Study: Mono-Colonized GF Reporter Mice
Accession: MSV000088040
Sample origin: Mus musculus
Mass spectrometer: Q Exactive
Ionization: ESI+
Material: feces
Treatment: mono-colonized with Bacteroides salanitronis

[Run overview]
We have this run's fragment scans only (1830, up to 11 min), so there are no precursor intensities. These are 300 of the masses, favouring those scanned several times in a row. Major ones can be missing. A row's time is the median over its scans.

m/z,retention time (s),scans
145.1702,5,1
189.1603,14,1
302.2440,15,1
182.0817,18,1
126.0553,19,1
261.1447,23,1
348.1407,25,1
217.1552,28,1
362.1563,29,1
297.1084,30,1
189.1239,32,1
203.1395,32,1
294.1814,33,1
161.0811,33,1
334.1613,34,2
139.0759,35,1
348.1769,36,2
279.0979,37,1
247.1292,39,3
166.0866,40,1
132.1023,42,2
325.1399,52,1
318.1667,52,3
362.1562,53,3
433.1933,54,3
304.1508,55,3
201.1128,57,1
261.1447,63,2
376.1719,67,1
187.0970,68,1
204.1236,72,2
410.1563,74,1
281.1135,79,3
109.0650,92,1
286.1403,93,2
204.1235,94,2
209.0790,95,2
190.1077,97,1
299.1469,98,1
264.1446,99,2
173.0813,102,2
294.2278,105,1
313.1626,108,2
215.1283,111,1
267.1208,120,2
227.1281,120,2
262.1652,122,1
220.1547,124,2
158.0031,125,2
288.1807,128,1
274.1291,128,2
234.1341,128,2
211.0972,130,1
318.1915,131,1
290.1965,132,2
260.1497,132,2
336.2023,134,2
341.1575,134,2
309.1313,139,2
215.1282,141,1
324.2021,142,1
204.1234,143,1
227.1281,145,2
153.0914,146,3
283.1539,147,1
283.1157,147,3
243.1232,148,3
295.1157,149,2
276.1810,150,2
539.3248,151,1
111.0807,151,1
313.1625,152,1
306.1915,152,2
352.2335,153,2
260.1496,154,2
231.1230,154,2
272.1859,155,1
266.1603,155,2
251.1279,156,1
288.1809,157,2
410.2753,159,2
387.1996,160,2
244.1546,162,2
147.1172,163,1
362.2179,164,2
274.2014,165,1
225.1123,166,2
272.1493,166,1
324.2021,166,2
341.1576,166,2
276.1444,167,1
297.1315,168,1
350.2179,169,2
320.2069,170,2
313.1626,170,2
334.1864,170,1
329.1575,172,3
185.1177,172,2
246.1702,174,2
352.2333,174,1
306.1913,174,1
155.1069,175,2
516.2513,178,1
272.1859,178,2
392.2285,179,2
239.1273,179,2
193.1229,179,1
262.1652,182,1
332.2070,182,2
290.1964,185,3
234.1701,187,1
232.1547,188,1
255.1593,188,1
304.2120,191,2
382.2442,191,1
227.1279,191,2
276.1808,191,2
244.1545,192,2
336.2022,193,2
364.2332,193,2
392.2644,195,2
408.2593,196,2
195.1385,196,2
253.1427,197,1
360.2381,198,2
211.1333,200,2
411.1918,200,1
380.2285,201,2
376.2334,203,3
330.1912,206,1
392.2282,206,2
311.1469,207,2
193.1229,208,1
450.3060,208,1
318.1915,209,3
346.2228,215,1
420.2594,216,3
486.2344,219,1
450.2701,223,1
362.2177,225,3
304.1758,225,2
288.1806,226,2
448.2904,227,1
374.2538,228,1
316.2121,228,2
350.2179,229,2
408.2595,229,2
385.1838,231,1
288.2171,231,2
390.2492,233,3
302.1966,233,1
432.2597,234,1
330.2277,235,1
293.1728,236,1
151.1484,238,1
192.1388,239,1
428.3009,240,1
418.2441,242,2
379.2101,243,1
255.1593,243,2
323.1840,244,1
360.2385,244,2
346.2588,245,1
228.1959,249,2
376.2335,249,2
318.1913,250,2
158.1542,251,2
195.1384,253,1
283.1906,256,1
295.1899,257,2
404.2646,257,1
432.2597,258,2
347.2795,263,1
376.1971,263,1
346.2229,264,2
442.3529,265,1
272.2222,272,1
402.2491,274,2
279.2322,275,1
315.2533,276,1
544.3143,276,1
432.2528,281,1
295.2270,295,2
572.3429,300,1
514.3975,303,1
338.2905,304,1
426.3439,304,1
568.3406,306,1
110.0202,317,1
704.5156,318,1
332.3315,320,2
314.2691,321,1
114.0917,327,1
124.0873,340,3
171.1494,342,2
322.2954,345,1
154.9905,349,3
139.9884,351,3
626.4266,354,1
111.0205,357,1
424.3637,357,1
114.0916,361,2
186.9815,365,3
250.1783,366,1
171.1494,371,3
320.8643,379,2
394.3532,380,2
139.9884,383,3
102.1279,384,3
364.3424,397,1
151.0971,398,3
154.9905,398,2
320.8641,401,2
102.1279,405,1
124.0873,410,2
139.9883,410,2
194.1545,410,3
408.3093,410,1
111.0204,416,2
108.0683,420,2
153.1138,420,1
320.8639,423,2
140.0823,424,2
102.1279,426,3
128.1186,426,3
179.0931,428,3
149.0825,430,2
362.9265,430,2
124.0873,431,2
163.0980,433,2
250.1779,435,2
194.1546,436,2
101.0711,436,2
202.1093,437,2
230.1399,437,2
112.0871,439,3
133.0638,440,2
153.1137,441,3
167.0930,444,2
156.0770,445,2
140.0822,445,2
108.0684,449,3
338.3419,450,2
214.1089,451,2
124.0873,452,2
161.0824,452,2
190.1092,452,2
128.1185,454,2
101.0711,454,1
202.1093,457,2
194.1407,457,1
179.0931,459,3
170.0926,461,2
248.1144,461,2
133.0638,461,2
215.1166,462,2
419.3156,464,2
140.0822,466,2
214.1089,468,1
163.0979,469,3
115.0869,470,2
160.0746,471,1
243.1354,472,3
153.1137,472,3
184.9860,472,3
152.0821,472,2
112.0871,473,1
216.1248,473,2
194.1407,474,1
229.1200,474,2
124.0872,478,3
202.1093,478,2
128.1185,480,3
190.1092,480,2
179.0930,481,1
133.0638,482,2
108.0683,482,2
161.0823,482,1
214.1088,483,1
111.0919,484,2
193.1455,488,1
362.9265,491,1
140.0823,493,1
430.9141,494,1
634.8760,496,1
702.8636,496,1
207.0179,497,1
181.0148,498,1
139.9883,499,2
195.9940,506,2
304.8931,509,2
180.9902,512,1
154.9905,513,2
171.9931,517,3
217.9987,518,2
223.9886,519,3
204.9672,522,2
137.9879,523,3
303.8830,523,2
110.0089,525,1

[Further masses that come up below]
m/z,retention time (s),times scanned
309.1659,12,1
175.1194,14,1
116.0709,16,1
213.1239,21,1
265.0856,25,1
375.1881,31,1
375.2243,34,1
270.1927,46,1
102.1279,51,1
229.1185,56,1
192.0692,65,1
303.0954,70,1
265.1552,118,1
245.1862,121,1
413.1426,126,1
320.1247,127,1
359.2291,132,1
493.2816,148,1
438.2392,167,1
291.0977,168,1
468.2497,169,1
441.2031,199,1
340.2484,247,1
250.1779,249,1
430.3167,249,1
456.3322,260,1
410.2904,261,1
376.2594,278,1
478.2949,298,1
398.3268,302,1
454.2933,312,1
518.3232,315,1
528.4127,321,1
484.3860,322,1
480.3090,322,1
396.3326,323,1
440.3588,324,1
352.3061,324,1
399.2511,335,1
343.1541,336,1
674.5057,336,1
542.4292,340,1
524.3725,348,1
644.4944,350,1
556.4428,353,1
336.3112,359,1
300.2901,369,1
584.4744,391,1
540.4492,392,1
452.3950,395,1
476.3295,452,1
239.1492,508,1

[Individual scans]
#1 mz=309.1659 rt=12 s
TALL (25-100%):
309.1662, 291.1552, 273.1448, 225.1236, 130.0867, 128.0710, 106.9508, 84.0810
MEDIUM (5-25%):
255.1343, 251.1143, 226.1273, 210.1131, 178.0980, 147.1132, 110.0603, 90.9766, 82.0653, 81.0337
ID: Peaks explained: 225.1236 C11H17N2O3+, 128.0710 C6H10NO2+, 84.0810 C5H10N+. Level 3: C12H24N2O7 | [M+H]+ | fructosyl-lysine or isomer | C(O)(C(=O)CNCCCCC(N)C(=O)O)C(O)C(O)CO. Belongs to Organic acids and derivatives > Carboxylic acids and derivatives.

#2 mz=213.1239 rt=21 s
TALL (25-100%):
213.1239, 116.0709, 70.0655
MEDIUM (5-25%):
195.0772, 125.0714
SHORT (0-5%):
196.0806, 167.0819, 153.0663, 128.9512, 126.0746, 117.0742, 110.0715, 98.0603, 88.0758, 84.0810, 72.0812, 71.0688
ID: Fragment formulas: 125.0714 C6H9N2O+, 116.0709 C5H10NO2+, 70.0655 C4H8N+. Likely Pro-Pro, O=C(O)C1CCCN1C(=O)C1CCCN1 or a close isomer (C10H16N2O3, [M+H]+). Class: Carboxylic acids and derivatives.

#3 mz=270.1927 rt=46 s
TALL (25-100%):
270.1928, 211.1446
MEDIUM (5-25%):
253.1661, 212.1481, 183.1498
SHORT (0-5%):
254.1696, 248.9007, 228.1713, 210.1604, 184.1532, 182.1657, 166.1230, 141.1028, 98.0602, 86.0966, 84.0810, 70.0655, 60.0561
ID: Mass differences fit NH3 to 253.1661. Assigned ions: 211.1446 C11H19N2O2+, 183.1498 C10H19N2O+. Tentatively cyclo(L-Leu-Arg), CC(C)CC1NC(=O)C(CCCNC(=N)N)NC1=O or a related isomer (C12H23N5O2, [M+H]+). Class: Carboxylic acids and derivatives.
Structure candidates for C12H23N5O2 [M+H]+, most likely first:
- 36% cyclo(L-Leu-Arg), CC(C)CC1NC(=O)C(CCCNC(=N)N)NC1=O
- 8% CCC(C)C1NC(=O)C(CCCNC(=N)N)NC1=O (in silico)
- 56% other

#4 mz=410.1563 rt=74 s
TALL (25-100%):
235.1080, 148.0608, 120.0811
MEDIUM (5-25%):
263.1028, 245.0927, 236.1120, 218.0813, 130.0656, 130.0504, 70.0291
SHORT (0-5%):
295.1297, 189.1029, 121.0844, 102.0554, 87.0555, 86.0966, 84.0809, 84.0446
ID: Tentatively Asp-Phe-Glu, NC(CC(=O)O)C(=O)NC(Cc1ccccc1)C(=O)NC(CCC(=O)O)C(=O)O or a related isomer (C18H23N3O8, [M+H]+).

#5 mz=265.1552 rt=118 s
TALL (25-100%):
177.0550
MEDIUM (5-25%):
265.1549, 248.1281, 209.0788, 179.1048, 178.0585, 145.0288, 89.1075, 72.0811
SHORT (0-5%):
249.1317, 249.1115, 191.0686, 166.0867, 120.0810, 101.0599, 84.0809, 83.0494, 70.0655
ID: Assigned product ions: 248.1281 C14H18NO3+, 177.0550 C10H9O3+, 145.0288 C9H5O2+, 72.0811 C4H10N+. Neutral formula C14H20N2O3 ([M+H]+); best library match Feruloylputrescine, SMILES COc1cc(C=CC(=O)NCCCCN)ccc1O.

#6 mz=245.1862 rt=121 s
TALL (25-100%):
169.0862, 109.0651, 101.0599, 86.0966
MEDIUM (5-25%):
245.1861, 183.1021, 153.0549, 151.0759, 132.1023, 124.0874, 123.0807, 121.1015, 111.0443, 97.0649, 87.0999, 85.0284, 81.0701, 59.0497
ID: Fragments: 132.1023 C6H14NO2+, 109.0651 C7H9O+, 101.0599 C5H9O2+, 86.0966 C5H12N+. Tentatively Leucylleucine, CC(C)CC(N)C(=O)NC(CC(C)C)C(=O)O or a related isomer (C12H24N2O3, [M+H]+). Class: Carboxylic acids and derivatives.

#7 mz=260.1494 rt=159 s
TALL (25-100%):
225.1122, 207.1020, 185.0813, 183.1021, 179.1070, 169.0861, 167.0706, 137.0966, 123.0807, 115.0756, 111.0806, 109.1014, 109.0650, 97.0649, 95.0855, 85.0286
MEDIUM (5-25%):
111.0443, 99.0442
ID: Assigned product ions: 225.1122 C12H17O4+, 179.1070 C11H15O2+, 97.0649 C6H9O+, 85.0286 C4H5O2+. Lipid: CAR 5:1;O (C12H21NO5, [M+H]+).

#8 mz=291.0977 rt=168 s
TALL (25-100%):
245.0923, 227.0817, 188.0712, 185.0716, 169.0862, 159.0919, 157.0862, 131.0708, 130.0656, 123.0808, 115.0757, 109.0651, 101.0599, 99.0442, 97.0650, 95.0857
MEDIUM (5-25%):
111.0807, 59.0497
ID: Mass differences fit CH2O2 to 245.0923, CH2O2 + H2O to 227.0817. Fragment formulas: 245.0923 C13H13N2O3+, 99.0442 C5H7O2+, 97.0650 C6H9O+. [M+H]+ of C14H14N2O5; best candidate, uncertain: Malonyltryptophan, O=C(O)CC(=O)NC(Cc1c[nH]c2ccccc12)C(=O)O.
Structure candidates for C14H14N2O5 [M+H]+, most likely first:
- 51% Malonyltryptophan, O=C(O)CC(=O)NC(Cc1c[nH]c2ccccc12)C(=O)O
- 49% other

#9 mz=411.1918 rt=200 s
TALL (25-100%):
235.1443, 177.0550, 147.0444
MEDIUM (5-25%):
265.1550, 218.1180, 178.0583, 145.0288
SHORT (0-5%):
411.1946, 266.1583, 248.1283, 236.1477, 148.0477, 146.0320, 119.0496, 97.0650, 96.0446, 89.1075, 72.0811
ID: [M+H]+ of C23H26N2O5, probably COc1cc(C=CC(=O)NCCCCNC(=O)C=Cc2ccc(O)cc2)ccc1O. Class: Cinnamic acids and derivatives.
Structure candidates for C23H26N2O5 [M+H]+, most likely first:
- 72% COc1cc(C=CC(=O)NCCCCNC(=O)C=Cc2ccc(O)cc2)ccc1O
- 4% Coumaroyl feruloylputrescine, COc1cc(C=CC(=O)N(CCCCN)C(=O)C=Cc2ccc(O)cc2)ccc1O
- 24% other

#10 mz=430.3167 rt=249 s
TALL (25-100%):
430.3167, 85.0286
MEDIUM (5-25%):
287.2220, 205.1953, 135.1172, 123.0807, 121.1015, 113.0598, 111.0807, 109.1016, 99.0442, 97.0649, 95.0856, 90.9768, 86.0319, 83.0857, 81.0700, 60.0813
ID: Fragments: 287.2220 C16H31O4+, 99.0442 C5H7O2+, 97.0649 C6H9O+, 95.0856 C7H11+, 85.0286 C4H5O2+, 60.0813 C3H10N+. Fragments are those of a acylcarnitine. Mass fits CAR 16:1;O2, C23H43NO6, as [M+H]+. The places of the oxygens and of any double bond are not determined.

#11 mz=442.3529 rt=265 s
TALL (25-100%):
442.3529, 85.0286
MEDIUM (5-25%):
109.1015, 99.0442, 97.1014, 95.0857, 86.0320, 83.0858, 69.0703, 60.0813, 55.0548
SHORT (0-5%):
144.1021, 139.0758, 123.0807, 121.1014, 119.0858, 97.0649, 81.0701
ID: Lipid: CAR 18:1;O (C25H47NO5, [M+H]+).

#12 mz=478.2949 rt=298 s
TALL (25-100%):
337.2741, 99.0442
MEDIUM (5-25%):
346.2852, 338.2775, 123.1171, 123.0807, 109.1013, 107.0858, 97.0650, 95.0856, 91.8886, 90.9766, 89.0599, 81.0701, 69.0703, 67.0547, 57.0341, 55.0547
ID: lysophosphatidylethanolamine; LPE 18:2; C23H44NO7P; [M+H]+.

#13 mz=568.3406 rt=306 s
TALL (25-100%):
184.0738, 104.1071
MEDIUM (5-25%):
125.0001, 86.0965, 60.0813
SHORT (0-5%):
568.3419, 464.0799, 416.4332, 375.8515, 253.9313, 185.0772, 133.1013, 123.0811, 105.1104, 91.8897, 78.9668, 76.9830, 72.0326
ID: Assigned ions: 184.0738 C5H15NO4P+, 104.1071 C5H14NO+, 86.0965 C5H12N+, 60.0813 C3H10N+. lysophosphatidylcholine; LPC 22:6; C30H50NO7P; [M+H]+. The chain is known only by its carbons and double bonds.

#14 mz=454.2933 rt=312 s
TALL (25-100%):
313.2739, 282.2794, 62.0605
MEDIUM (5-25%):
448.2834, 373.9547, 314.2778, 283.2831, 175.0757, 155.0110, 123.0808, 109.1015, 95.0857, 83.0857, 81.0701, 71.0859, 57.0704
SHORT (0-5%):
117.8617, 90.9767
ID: [M+H]+ of LPE 16:0, C21H44NO7P (rule-based lipid annotation). Branching and the place of the chain on the backbone are not determined.

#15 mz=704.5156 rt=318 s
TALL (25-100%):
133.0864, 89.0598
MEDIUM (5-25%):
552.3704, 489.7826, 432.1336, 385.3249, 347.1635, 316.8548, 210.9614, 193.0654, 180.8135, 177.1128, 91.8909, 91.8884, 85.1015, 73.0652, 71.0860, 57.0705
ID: Tentatively CCCCCCCCCCOCCOCCOCCOCCOCCOCCOCCOCCOCCOCCOCCOCCO or a related isomer (C34H70O13, [M+NH4]+). Class: Organooxygen compounds.

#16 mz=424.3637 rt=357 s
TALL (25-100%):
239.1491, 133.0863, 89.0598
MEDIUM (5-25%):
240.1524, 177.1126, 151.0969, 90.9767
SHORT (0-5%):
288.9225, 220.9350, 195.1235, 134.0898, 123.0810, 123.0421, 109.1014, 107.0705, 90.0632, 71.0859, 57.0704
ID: Likely Laureth-5, CCCCCCCCCCCCOCCOCCOCCOCCOCCO or a close isomer (C22H46O6, [M+NH4]+). Class: Organooxygen compounds.
Structure candidates for C22H46O6 [M+NH4]+, most likely first:
- 49% Laureth-5, CCCCCCCCCCCCOCCOCCOCCOCCOCCO
- 17% CCCCCCCCCCC(C)OCCOCCOCCOCCOCCO
- 9% CCCCCCCCCC(CC)OCCOCCOCCOCCOCCO
- 4% CCCCCCCC(CCCC)OCCOCCOCCOCCOCCO
- 21% other

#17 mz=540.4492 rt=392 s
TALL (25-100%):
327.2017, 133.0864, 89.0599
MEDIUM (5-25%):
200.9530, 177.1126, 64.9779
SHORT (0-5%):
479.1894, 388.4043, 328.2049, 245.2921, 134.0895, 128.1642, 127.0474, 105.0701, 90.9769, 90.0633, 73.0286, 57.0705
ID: Tentatively CCCCCCCCCCCCCCOCCOCCOCCOCCOCCOCCOCCO or a related isomer (C28H58O8, [M+NH4]+).

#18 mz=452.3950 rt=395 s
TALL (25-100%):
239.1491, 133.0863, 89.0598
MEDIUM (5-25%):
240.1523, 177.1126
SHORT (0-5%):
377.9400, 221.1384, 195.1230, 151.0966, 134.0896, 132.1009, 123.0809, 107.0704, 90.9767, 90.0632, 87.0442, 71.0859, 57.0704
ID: Likely CCCCCCCCCCCCCCOCCOCCOCCOCCOCCO or a close isomer (C24H50O6, [M+NH4]+). Class: Organooxygen compounds.

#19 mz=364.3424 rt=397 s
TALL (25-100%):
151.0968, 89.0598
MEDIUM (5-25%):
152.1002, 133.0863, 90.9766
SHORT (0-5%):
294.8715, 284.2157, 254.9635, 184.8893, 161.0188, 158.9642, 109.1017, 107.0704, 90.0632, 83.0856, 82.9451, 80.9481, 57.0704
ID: Tentatively 2-[2-(2-tetradecoxyethoxy)ethoxy]ethanol, CCCCCCCCCCCCCCOCCOCCOCCO or a related isomer (C20H42O4, [M+NH4]+).

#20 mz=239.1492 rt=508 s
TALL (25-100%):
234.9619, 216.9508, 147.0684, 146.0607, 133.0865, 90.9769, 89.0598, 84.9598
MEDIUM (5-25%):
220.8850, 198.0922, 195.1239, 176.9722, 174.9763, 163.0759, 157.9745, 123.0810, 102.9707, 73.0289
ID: Tentatively pentaethylene glycol, OCCOCCOCCOCCOCCO or a related isomer (C10H22O6, [M+H]+).

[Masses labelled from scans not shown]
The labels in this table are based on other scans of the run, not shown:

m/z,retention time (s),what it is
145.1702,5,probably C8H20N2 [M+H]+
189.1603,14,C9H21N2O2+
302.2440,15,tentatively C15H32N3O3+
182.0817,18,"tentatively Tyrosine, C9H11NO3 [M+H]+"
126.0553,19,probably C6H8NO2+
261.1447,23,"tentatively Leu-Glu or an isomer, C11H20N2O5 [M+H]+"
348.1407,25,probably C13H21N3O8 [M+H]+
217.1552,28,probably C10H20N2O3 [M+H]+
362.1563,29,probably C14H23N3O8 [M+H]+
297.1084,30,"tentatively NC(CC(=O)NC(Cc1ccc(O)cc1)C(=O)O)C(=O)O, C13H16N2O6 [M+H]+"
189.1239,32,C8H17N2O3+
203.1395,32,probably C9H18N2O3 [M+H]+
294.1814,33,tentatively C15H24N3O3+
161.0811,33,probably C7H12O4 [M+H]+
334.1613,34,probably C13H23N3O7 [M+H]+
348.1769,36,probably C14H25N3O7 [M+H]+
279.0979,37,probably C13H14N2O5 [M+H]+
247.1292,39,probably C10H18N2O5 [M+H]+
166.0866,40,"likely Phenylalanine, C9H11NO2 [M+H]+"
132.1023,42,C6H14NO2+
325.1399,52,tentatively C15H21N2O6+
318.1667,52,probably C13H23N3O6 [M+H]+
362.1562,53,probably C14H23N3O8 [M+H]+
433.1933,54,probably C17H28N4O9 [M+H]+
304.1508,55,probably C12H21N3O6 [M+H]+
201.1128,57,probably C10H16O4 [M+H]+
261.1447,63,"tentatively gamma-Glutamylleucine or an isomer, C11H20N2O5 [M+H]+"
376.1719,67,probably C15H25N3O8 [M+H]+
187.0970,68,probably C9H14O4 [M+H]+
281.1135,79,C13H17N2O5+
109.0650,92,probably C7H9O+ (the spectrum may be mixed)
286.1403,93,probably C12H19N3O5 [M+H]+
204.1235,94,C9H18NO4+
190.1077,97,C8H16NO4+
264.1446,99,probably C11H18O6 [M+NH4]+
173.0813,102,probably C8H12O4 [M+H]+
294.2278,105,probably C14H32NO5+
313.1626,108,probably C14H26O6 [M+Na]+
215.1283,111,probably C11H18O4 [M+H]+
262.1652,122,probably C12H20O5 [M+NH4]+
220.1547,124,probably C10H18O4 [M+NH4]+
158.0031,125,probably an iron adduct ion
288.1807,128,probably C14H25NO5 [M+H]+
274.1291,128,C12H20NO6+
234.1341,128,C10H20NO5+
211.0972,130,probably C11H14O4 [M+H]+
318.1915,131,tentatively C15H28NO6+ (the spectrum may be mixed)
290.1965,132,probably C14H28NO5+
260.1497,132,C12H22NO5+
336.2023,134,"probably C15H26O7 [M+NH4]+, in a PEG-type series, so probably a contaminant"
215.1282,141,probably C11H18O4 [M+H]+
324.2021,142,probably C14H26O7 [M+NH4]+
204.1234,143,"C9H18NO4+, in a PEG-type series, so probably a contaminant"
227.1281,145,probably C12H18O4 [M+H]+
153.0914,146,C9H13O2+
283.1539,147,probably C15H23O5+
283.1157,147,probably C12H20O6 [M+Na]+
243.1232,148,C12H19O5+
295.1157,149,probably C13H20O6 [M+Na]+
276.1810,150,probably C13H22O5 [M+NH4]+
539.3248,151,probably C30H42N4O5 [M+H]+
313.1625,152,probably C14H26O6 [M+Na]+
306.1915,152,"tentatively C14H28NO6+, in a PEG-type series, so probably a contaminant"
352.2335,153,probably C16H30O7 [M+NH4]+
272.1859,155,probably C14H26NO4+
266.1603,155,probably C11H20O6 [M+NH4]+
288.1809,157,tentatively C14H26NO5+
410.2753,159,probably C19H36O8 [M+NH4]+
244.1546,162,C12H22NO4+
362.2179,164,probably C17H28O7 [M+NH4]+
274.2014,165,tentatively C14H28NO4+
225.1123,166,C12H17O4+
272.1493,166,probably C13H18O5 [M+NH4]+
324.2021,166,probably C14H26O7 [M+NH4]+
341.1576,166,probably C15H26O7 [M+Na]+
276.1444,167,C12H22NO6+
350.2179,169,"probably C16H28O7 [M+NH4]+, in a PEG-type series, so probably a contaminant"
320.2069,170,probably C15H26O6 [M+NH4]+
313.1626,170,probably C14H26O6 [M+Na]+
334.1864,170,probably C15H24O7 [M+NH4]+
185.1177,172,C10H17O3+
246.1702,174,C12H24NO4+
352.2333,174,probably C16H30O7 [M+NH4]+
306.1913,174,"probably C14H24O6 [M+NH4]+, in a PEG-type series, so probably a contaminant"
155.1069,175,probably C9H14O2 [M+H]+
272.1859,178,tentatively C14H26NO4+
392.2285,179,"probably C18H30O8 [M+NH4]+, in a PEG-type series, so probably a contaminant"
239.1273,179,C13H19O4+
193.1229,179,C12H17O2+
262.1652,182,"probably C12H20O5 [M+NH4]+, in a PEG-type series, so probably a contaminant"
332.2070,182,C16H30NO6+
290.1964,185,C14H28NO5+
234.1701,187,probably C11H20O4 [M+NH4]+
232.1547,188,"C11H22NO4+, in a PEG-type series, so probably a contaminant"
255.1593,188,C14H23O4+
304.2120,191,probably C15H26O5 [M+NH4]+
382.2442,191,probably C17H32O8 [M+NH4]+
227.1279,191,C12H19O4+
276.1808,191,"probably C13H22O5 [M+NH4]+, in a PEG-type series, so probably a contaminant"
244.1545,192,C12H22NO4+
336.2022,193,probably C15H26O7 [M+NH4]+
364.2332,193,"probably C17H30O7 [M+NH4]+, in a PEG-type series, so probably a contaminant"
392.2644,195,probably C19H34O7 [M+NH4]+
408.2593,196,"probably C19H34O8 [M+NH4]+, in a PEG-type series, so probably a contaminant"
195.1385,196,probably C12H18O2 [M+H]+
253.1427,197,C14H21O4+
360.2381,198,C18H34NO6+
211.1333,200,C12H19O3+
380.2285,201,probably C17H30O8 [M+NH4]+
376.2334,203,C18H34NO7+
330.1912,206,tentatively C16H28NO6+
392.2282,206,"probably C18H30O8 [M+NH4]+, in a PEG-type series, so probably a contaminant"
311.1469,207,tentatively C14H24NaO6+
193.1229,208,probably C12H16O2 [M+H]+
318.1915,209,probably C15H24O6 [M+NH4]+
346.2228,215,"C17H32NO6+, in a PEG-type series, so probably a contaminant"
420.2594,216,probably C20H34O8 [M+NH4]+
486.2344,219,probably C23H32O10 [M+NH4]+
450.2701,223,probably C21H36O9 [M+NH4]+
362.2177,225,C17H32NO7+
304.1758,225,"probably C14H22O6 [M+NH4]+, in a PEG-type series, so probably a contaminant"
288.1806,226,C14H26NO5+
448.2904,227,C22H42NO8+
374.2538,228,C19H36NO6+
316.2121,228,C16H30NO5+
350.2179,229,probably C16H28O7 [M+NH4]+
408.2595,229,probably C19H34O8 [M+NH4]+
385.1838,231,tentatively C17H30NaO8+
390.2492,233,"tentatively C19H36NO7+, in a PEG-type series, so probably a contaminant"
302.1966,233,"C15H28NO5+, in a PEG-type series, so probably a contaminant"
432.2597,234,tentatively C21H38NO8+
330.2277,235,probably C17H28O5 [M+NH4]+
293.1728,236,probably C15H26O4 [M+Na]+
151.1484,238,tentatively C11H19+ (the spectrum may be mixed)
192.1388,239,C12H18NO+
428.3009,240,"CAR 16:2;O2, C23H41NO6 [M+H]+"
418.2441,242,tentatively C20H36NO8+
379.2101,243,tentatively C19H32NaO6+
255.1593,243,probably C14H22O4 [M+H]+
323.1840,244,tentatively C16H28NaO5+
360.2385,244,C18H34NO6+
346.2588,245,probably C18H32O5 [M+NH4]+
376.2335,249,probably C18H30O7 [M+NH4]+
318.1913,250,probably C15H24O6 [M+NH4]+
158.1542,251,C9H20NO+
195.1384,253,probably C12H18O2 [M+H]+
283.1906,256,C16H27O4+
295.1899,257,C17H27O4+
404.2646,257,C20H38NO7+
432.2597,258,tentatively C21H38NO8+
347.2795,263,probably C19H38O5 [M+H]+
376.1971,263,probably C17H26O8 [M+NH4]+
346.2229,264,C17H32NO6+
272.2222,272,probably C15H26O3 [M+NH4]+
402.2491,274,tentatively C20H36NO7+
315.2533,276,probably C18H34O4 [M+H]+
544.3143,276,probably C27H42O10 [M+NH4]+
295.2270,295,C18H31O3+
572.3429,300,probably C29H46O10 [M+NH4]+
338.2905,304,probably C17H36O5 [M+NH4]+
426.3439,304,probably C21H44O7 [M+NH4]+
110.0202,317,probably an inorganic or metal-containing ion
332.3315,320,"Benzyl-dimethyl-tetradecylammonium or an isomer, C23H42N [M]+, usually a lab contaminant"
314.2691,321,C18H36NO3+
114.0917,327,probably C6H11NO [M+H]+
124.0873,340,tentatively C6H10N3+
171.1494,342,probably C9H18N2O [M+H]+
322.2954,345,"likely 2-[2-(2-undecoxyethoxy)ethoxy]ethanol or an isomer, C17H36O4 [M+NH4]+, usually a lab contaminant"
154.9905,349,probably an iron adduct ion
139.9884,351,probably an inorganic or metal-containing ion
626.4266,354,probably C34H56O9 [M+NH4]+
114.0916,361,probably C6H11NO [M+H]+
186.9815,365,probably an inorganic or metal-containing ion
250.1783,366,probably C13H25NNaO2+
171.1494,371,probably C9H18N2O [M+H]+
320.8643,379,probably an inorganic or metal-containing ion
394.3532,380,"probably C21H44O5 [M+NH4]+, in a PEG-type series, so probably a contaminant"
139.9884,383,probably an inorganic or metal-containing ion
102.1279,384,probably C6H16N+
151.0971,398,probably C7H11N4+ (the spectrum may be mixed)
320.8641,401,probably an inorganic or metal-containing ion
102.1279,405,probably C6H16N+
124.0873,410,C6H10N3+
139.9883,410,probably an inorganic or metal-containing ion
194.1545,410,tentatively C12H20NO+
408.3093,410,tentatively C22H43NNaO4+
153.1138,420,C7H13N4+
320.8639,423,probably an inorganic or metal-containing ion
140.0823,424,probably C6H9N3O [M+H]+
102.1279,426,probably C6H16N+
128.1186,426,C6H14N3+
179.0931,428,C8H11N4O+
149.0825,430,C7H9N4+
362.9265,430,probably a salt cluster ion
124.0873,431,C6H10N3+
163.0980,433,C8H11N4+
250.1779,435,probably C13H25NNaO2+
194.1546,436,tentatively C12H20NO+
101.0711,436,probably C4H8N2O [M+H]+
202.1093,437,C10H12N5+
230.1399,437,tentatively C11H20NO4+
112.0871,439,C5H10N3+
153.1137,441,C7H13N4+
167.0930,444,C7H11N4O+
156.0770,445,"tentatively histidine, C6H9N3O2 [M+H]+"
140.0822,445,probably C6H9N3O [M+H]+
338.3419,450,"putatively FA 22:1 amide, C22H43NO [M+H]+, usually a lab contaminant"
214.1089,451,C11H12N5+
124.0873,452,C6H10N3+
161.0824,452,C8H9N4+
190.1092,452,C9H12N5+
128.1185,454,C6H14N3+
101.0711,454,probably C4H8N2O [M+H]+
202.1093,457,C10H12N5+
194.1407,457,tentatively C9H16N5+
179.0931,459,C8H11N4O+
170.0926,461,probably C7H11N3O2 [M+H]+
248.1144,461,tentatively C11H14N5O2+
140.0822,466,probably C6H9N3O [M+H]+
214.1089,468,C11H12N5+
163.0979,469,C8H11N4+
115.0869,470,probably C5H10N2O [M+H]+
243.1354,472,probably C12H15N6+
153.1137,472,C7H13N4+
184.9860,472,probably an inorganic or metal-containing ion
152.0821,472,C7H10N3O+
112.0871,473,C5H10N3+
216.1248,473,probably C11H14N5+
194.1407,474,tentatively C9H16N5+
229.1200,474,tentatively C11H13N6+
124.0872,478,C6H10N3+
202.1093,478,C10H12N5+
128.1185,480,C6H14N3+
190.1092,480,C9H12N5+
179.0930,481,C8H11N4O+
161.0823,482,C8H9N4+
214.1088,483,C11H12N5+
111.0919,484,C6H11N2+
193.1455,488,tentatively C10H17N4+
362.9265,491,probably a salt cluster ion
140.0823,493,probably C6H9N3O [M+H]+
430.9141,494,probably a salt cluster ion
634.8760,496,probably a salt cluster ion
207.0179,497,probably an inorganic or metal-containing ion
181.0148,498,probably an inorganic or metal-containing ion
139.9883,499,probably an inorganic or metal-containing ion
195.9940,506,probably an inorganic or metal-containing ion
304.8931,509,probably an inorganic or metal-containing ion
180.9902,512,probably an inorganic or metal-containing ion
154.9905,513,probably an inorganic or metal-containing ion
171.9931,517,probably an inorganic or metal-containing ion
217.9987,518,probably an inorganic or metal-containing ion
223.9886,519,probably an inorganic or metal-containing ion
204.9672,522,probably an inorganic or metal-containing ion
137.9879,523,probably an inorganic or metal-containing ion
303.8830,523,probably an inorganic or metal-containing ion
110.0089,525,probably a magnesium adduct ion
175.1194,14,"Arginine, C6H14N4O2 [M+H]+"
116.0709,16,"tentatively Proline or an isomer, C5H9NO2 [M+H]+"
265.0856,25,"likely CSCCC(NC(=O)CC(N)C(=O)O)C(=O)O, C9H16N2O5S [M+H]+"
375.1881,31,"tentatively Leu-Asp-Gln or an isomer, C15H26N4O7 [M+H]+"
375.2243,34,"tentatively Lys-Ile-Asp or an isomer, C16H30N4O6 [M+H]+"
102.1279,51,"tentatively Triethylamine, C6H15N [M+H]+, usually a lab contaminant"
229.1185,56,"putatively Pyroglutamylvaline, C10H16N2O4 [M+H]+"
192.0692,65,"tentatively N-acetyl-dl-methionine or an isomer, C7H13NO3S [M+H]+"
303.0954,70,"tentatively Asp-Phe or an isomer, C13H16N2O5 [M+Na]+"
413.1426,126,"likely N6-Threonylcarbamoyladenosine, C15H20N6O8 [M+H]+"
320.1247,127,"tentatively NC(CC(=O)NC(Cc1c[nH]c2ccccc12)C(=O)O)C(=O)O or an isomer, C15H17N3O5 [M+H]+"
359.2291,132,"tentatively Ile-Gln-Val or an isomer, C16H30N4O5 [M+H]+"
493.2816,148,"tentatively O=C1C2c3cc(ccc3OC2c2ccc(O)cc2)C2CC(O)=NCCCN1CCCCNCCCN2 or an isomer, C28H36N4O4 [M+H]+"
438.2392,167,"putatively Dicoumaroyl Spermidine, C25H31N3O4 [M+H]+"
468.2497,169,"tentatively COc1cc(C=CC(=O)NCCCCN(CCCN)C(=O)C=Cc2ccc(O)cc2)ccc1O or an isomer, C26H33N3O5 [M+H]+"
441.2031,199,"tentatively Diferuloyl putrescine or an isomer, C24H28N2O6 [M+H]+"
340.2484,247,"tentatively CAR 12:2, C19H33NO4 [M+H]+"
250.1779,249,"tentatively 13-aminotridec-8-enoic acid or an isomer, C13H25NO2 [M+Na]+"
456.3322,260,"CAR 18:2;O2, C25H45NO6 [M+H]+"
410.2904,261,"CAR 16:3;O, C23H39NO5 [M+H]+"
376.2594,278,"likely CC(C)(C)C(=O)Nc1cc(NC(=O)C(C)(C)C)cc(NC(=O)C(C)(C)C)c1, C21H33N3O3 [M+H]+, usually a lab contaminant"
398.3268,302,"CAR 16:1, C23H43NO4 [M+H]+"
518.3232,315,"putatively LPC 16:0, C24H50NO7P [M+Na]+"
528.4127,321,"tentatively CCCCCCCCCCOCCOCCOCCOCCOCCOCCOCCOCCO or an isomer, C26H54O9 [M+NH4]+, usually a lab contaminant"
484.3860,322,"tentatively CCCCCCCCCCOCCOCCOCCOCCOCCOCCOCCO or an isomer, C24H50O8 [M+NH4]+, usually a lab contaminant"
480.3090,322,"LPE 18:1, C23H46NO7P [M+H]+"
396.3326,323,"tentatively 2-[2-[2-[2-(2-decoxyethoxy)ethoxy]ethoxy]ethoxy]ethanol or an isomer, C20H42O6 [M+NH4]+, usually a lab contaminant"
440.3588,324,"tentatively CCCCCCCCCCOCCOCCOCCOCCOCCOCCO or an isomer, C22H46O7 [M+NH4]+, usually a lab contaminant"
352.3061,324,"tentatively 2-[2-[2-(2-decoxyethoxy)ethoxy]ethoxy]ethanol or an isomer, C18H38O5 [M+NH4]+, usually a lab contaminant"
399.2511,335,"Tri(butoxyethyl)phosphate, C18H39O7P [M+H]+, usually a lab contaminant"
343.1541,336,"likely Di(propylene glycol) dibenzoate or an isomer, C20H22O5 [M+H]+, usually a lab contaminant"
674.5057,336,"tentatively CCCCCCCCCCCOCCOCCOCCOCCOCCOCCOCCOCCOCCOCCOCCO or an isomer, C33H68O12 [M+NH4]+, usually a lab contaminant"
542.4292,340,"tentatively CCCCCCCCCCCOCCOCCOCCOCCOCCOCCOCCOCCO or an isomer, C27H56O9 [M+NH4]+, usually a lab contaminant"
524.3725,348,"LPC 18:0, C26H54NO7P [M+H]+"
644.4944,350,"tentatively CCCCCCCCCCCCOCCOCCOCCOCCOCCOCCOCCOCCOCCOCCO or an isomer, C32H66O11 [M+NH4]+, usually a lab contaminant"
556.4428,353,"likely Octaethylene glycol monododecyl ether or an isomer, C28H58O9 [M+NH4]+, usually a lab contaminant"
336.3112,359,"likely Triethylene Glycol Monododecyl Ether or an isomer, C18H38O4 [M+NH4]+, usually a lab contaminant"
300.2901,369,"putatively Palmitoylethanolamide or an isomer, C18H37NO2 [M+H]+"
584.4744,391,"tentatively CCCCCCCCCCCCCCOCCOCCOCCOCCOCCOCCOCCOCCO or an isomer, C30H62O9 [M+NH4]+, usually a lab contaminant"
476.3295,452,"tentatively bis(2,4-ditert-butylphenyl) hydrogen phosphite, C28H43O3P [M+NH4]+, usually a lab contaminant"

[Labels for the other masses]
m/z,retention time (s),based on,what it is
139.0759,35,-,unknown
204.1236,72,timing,probably [M+NH4]+ of the molecule that gives 187.0970 (C9H14O4)
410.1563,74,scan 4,"tentatively Asp-Phe-Glu or an isomer, C18H23N3O8 [M+H]+"
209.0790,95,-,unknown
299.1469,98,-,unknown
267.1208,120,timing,probably [M+Na]+ of the molecule that gives 262.1652 (C12H20O5)
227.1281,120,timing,probably [M+H-H2O]+ of the molecule that gives 262.1652 (C12H20O5)
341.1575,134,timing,"probably [M+Na]+ of the molecule that gives 336.2023 (C15H26O7), in a PEG-type series, so probably a contaminant"
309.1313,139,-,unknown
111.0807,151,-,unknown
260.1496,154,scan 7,"CAR 5:1;O, C12H21NO5 [M+H]+, though it lies in a PEG-type series"
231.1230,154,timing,probably [M+H-H2O]+ of the molecule that gives 266.1603 (C11H20O6)
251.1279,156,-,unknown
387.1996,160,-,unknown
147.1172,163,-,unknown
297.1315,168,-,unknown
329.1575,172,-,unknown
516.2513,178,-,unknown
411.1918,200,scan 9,"likely COc1cc(C=CC(=O)NCCCCNC(=O)C=Cc2ccc(O)cc2)ccc1O, C23H26N2O5 [M+H]+"
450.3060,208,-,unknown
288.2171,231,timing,probably [M+NH4]+ of the molecule that gives 293.1728 (C15H26O4)
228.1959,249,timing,probably [M+H]+ of the molecule that gives 250.1779 (tentatively 13-aminotridec-8-enoic acid or an isomer)
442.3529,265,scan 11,"CAR 18:1;O, C25H47NO5 [M+H]+"
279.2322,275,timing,probably [M+H-2H2O]+ of the molecule that gives 315.2533 (C18H34O4)
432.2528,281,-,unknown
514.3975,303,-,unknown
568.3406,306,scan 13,"LPC 22:6, C30H50NO7P [M+H]+"
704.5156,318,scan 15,"tentatively CCCCCCCCCCOCCOCCOCCOCCOCCOCCOCCOCCOCCOCCOCCOCCO or an isomer, C34H70O13 [M+NH4]+, usually a lab contaminant"
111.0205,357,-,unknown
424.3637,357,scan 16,"likely Laureth-5 or an isomer, C22H46O6 [M+NH4]+, usually a lab contaminant"
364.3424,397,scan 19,"tentatively 2-[2-(2-tetradecoxyethoxy)ethoxy]ethanol or an isomer, C20H42O4 [M+NH4]+, usually a lab contaminant"
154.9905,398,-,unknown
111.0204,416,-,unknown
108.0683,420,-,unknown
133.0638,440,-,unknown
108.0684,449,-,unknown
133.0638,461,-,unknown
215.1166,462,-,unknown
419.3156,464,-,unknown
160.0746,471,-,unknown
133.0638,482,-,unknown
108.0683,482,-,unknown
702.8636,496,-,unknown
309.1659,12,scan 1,"tentatively fructosyl-lysine or an isomer, C12H24N2O7 [M+H]+"
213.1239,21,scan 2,"likely Pro-Pro or an isomer, C10H16N2O3 [M+H]+"
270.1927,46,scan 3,"tentatively cyclo(L-Leu-Arg) or an isomer, C12H23N5O2 [M+H]+"
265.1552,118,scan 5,"putatively Feruloylputrescine, C14H20N2O3 [M+H]+"
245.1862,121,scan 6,"tentatively Leucylleucine or an isomer, C12H24N2O3 [M+H]+"
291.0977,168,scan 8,"tentatively Malonyltryptophan, C14H14N2O5 [M+H]+"
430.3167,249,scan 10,"CAR 16:1;O2, C23H43NO6 [M+H]+"
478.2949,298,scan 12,"LPE 18:2, C23H44NO7P [M+H]+"
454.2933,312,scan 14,"LPE 16:0, C21H44NO7P [M+H]+"
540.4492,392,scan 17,"tentatively CCCCCCCCCCCCCCOCCOCCOCCOCCOCCOCCOCCO or an isomer, C28H58O8 [M+NH4]+, usually a lab contaminant"
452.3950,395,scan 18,"likely CCCCCCCCCCCCCCOCCOCCOCCOCCOCCO or an isomer, C24H50O6 [M+NH4]+, usually a lab contaminant"
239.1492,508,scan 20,"tentatively pentaethylene glycol or an isomer, C10H22O6 [M+H]+, usually a lab contaminant"

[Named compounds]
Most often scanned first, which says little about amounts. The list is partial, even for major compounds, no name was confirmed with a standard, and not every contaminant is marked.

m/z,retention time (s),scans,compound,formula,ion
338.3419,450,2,"putatively FA 22:1 amide, usually a lab contaminant",C22H43NO,[M+H]+
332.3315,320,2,"Benzyl-dimethyl-tetradecylammonium or an isomer, usually a lab contaminant",C23H42N,[M]+
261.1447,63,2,tentatively gamma-Glutamylleucine or an isomer,C11H20N2O5,[M+H]+
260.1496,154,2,CAR 5:1;O,C12H21NO5,[M+H]+
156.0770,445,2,tentatively histidine,C6H9N3O2,[M+H]+
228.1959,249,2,tentatively 13-aminotridec-8-enoic acid or an isomer,C13H25NO2,probably [M+H]+
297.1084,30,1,tentatively NC(CC(=O)NC(Cc1ccc(O)cc1)C(=O)O)C(=O)O,C13H16N2O6,[M+H]+
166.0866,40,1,likely Phenylalanine,C9H11NO2,[M+H]+
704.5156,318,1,"tentatively CCCCCCCCCCOCCOCCOCCOCCOCCOCCOCCOCCOCCOCCOCCOCCO or an isomer, usually a lab contaminant",C34H70O13,[M+NH4]+
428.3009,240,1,CAR 16:2;O2,C23H41NO6,[M+H]+
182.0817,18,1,tentatively Tyrosine,C9H11NO3,[M+H]+
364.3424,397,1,"tentatively 2-[2-(2-tetradecoxyethoxy)ethoxy]ethanol or an isomer, usually a lab contaminant",C20H42O4,[M+NH4]+
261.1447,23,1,tentatively Leu-Glu or an isomer,C11H20N2O5,[M+H]+
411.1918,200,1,likely COc1cc(C=CC(=O)NCCCCNC(=O)C=Cc2ccc(O)cc2)ccc1O,C23H26N2O5,[M+H]+
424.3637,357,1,"likely Laureth-5 or an isomer, usually a lab contaminant",C22H46O6,[M+NH4]+
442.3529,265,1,CAR 18:1;O,C25H47NO5,[M+H]+
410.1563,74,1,tentatively Asp-Phe-Glu or an isomer,C18H23N3O8,[M+H]+
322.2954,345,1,"likely 2-[2-(2-undecoxyethoxy)ethoxy]ethanol or an isomer, usually a lab contaminant",C17H36O4,[M+NH4]+
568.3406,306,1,LPC 22:6,C30H50NO7P,[M+H]+
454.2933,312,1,LPE 16:0,C21H44NO7P,[M+H]+
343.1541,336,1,"likely Di(propylene glycol) dibenzoate or an isomer, usually a lab contaminant",C20H22O5,[M+H]+
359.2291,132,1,tentatively Ile-Gln-Val or an isomer,C16H30N4O5,[M+H]+
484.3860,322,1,"tentatively CCCCCCCCCCOCCOCCOCCOCCOCCOCCOCCO or an isomer, usually a lab contaminant",C24H50O8,[M+NH4]+
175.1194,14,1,Arginine,C6H14N4O2,[M+H]+
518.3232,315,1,putatively LPC 16:0,C24H50NO7P,[M+Na]+
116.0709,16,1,tentatively Proline or an isomer,C5H9NO2,[M+H]+
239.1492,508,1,"tentatively pentaethylene glycol or an isomer, usually a lab contaminant",C10H22O6,[M+H]+
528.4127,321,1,"tentatively CCCCCCCCCCOCCOCCOCCOCCOCCOCCOCCOCCO or an isomer, usually a lab contaminant",C26H54O9,[M+NH4]+
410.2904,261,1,CAR 16:3;O,C23H39NO5,[M+H]+
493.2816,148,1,tentatively O=C1C2c3cc(ccc3OC2c2ccc(O)cc2)C2CC(O)=NCCCN1CCCCNCCCN2 or an isomer,C28H36N4O4,[M+H]+
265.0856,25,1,likely CSCCC(NC(=O)CC(N)C(=O)O)C(=O)O,C9H16N2O5S,[M+H]+
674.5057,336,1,"tentatively CCCCCCCCCCCOCCOCCOCCOCCOCCOCCOCCOCCOCCOCCOCCO or an isomer, usually a lab contaminant",C33H68O12,[M+NH4]+
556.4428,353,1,"likely Octaethylene glycol monododecyl ether or an isomer, usually a lab contaminant",C28H58O9,[M+NH4]+
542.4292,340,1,"tentatively CCCCCCCCCCCOCCOCCOCCOCCOCCOCCOCCOCCO or an isomer, usually a lab contaminant",C27H56O9,[M+NH4]+
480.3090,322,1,LPE 18:1,C23H46NO7P,[M+H]+
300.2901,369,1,putatively Palmitoylethanolamide or an isomer,C18H37NO2,[M+H]+
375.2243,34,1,tentatively Lys-Ile-Asp or an isomer,C16H30N4O6,[M+H]+
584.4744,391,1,"tentatively CCCCCCCCCCCCCCOCCOCCOCCOCCOCCOCCOCCOCCO or an isomer, usually a lab contaminant",C30H62O9,[M+NH4]+
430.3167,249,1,CAR 16:1;O2,C23H43NO6,[M+H]+
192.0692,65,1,tentatively N-acetyl-dl-methionine or an isomer,C7H13NO3S,[M+H]+
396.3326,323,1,"tentatively 2-[2-[2-[2-(2-decoxyethoxy)ethoxy]ethoxy]ethoxy]ethanol or an isomer, usually a lab contaminant",C20H42O6,[M+NH4]+
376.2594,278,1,"likely CC(C)(C)C(=O)Nc1cc(NC(=O)C(C)(C)C)cc(NC(=O)C(C)(C)C)c1, usually a lab contaminant",C21H33N3O3,[M+H]+
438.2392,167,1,putatively Dicoumaroyl Spermidine,C25H31N3O4,[M+H]+
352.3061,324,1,"tentatively 2-[2-[2-(2-decoxyethoxy)ethoxy]ethoxy]ethanol or an isomer, usually a lab contaminant",C18H38O5,[M+NH4]+
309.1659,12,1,tentatively fructosyl-lysine or an isomer,C12H24N2O7,[M+H]+
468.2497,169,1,tentatively COc1cc(C=CC(=O)NCCCCN(CCCN)C(=O)C=Cc2ccc(O)cc2)ccc1O or an isomer,C26H33N3O5,[M+H]+
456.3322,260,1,CAR 18:2;O2,C25H45NO6,[M+H]+
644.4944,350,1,"tentatively CCCCCCCCCCCCOCCOCCOCCOCCOCCOCCOCCOCCOCCOCCO or an isomer, usually a lab contaminant",C32H66O11,[M+NH4]+
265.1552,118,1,putatively Feruloylputrescine,C14H20N2O3,[M+H]+
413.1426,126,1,likely N6-Threonylcarbamoyladenosine,C15H20N6O8,[M+H]+
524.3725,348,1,LPC 18:0,C26H54NO7P,[M+H]+
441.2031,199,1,tentatively Diferuloyl putrescine or an isomer,C24H28N2O6,[M+H]+
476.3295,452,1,"tentatively bis(2,4-ditert-butylphenyl) hydrogen phosphite, usually a lab contaminant",C28H43O3P,[M+NH4]+
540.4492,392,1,"tentatively CCCCCCCCCCCCCCOCCOCCOCCOCCOCCOCCOCCO or an isomer, usually a lab contaminant",C28H58O8,[M+NH4]+
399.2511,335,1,"Tri(butoxyethyl)phosphate, usually a lab contaminant",C18H39O7P,[M+H]+
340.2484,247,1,tentatively CAR 12:2,C19H33NO4,[M+H]+
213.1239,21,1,likely Pro-Pro or an isomer,C10H16N2O3,[M+H]+
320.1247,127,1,tentatively NC(CC(=O)NC(Cc1c[nH]c2ccccc12)C(=O)O)C(=O)O or an isomer,C15H17N3O5,[M+H]+
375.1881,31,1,tentatively Leu-Asp-Gln or an isomer,C15H26N4O7,[M+H]+
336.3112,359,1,"likely Triethylene Glycol Monododecyl Ether or an isomer, usually a lab contaminant",C18H38O4,[M+NH4]+
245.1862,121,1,tentatively Leucylleucine or an isomer,C12H24N2O3,[M+H]+
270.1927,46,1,tentatively cyclo(L-Leu-Arg) or an isomer,C12H23N5O2,[M+H]+
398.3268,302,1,CAR 16:1,C23H43NO4,[M+H]+
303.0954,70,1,tentatively Asp-Phe or an isomer,C13H16N2O5,[M+Na]+
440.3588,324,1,"tentatively CCCCCCCCCCOCCOCCOCCOCCOCCOCCO or an isomer, usually a lab contaminant",C22H46O7,[M+NH4]+
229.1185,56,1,putatively Pyroglutamylvaline,C10H16N2O4,[M+H]+
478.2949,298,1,LPE 18:2,C23H44NO7P,[M+H]+
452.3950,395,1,"likely CCCCCCCCCCCCCCOCCOCCOCCOCCOCCO or an isomer, usually a lab contaminant",C24H50O6,[M+NH4]+
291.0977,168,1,tentatively Malonyltryptophan,C14H14N2O5,[M+H]+
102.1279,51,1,"tentatively Triethylamine, usually a lab contaminant",C6H15N,[M+H]+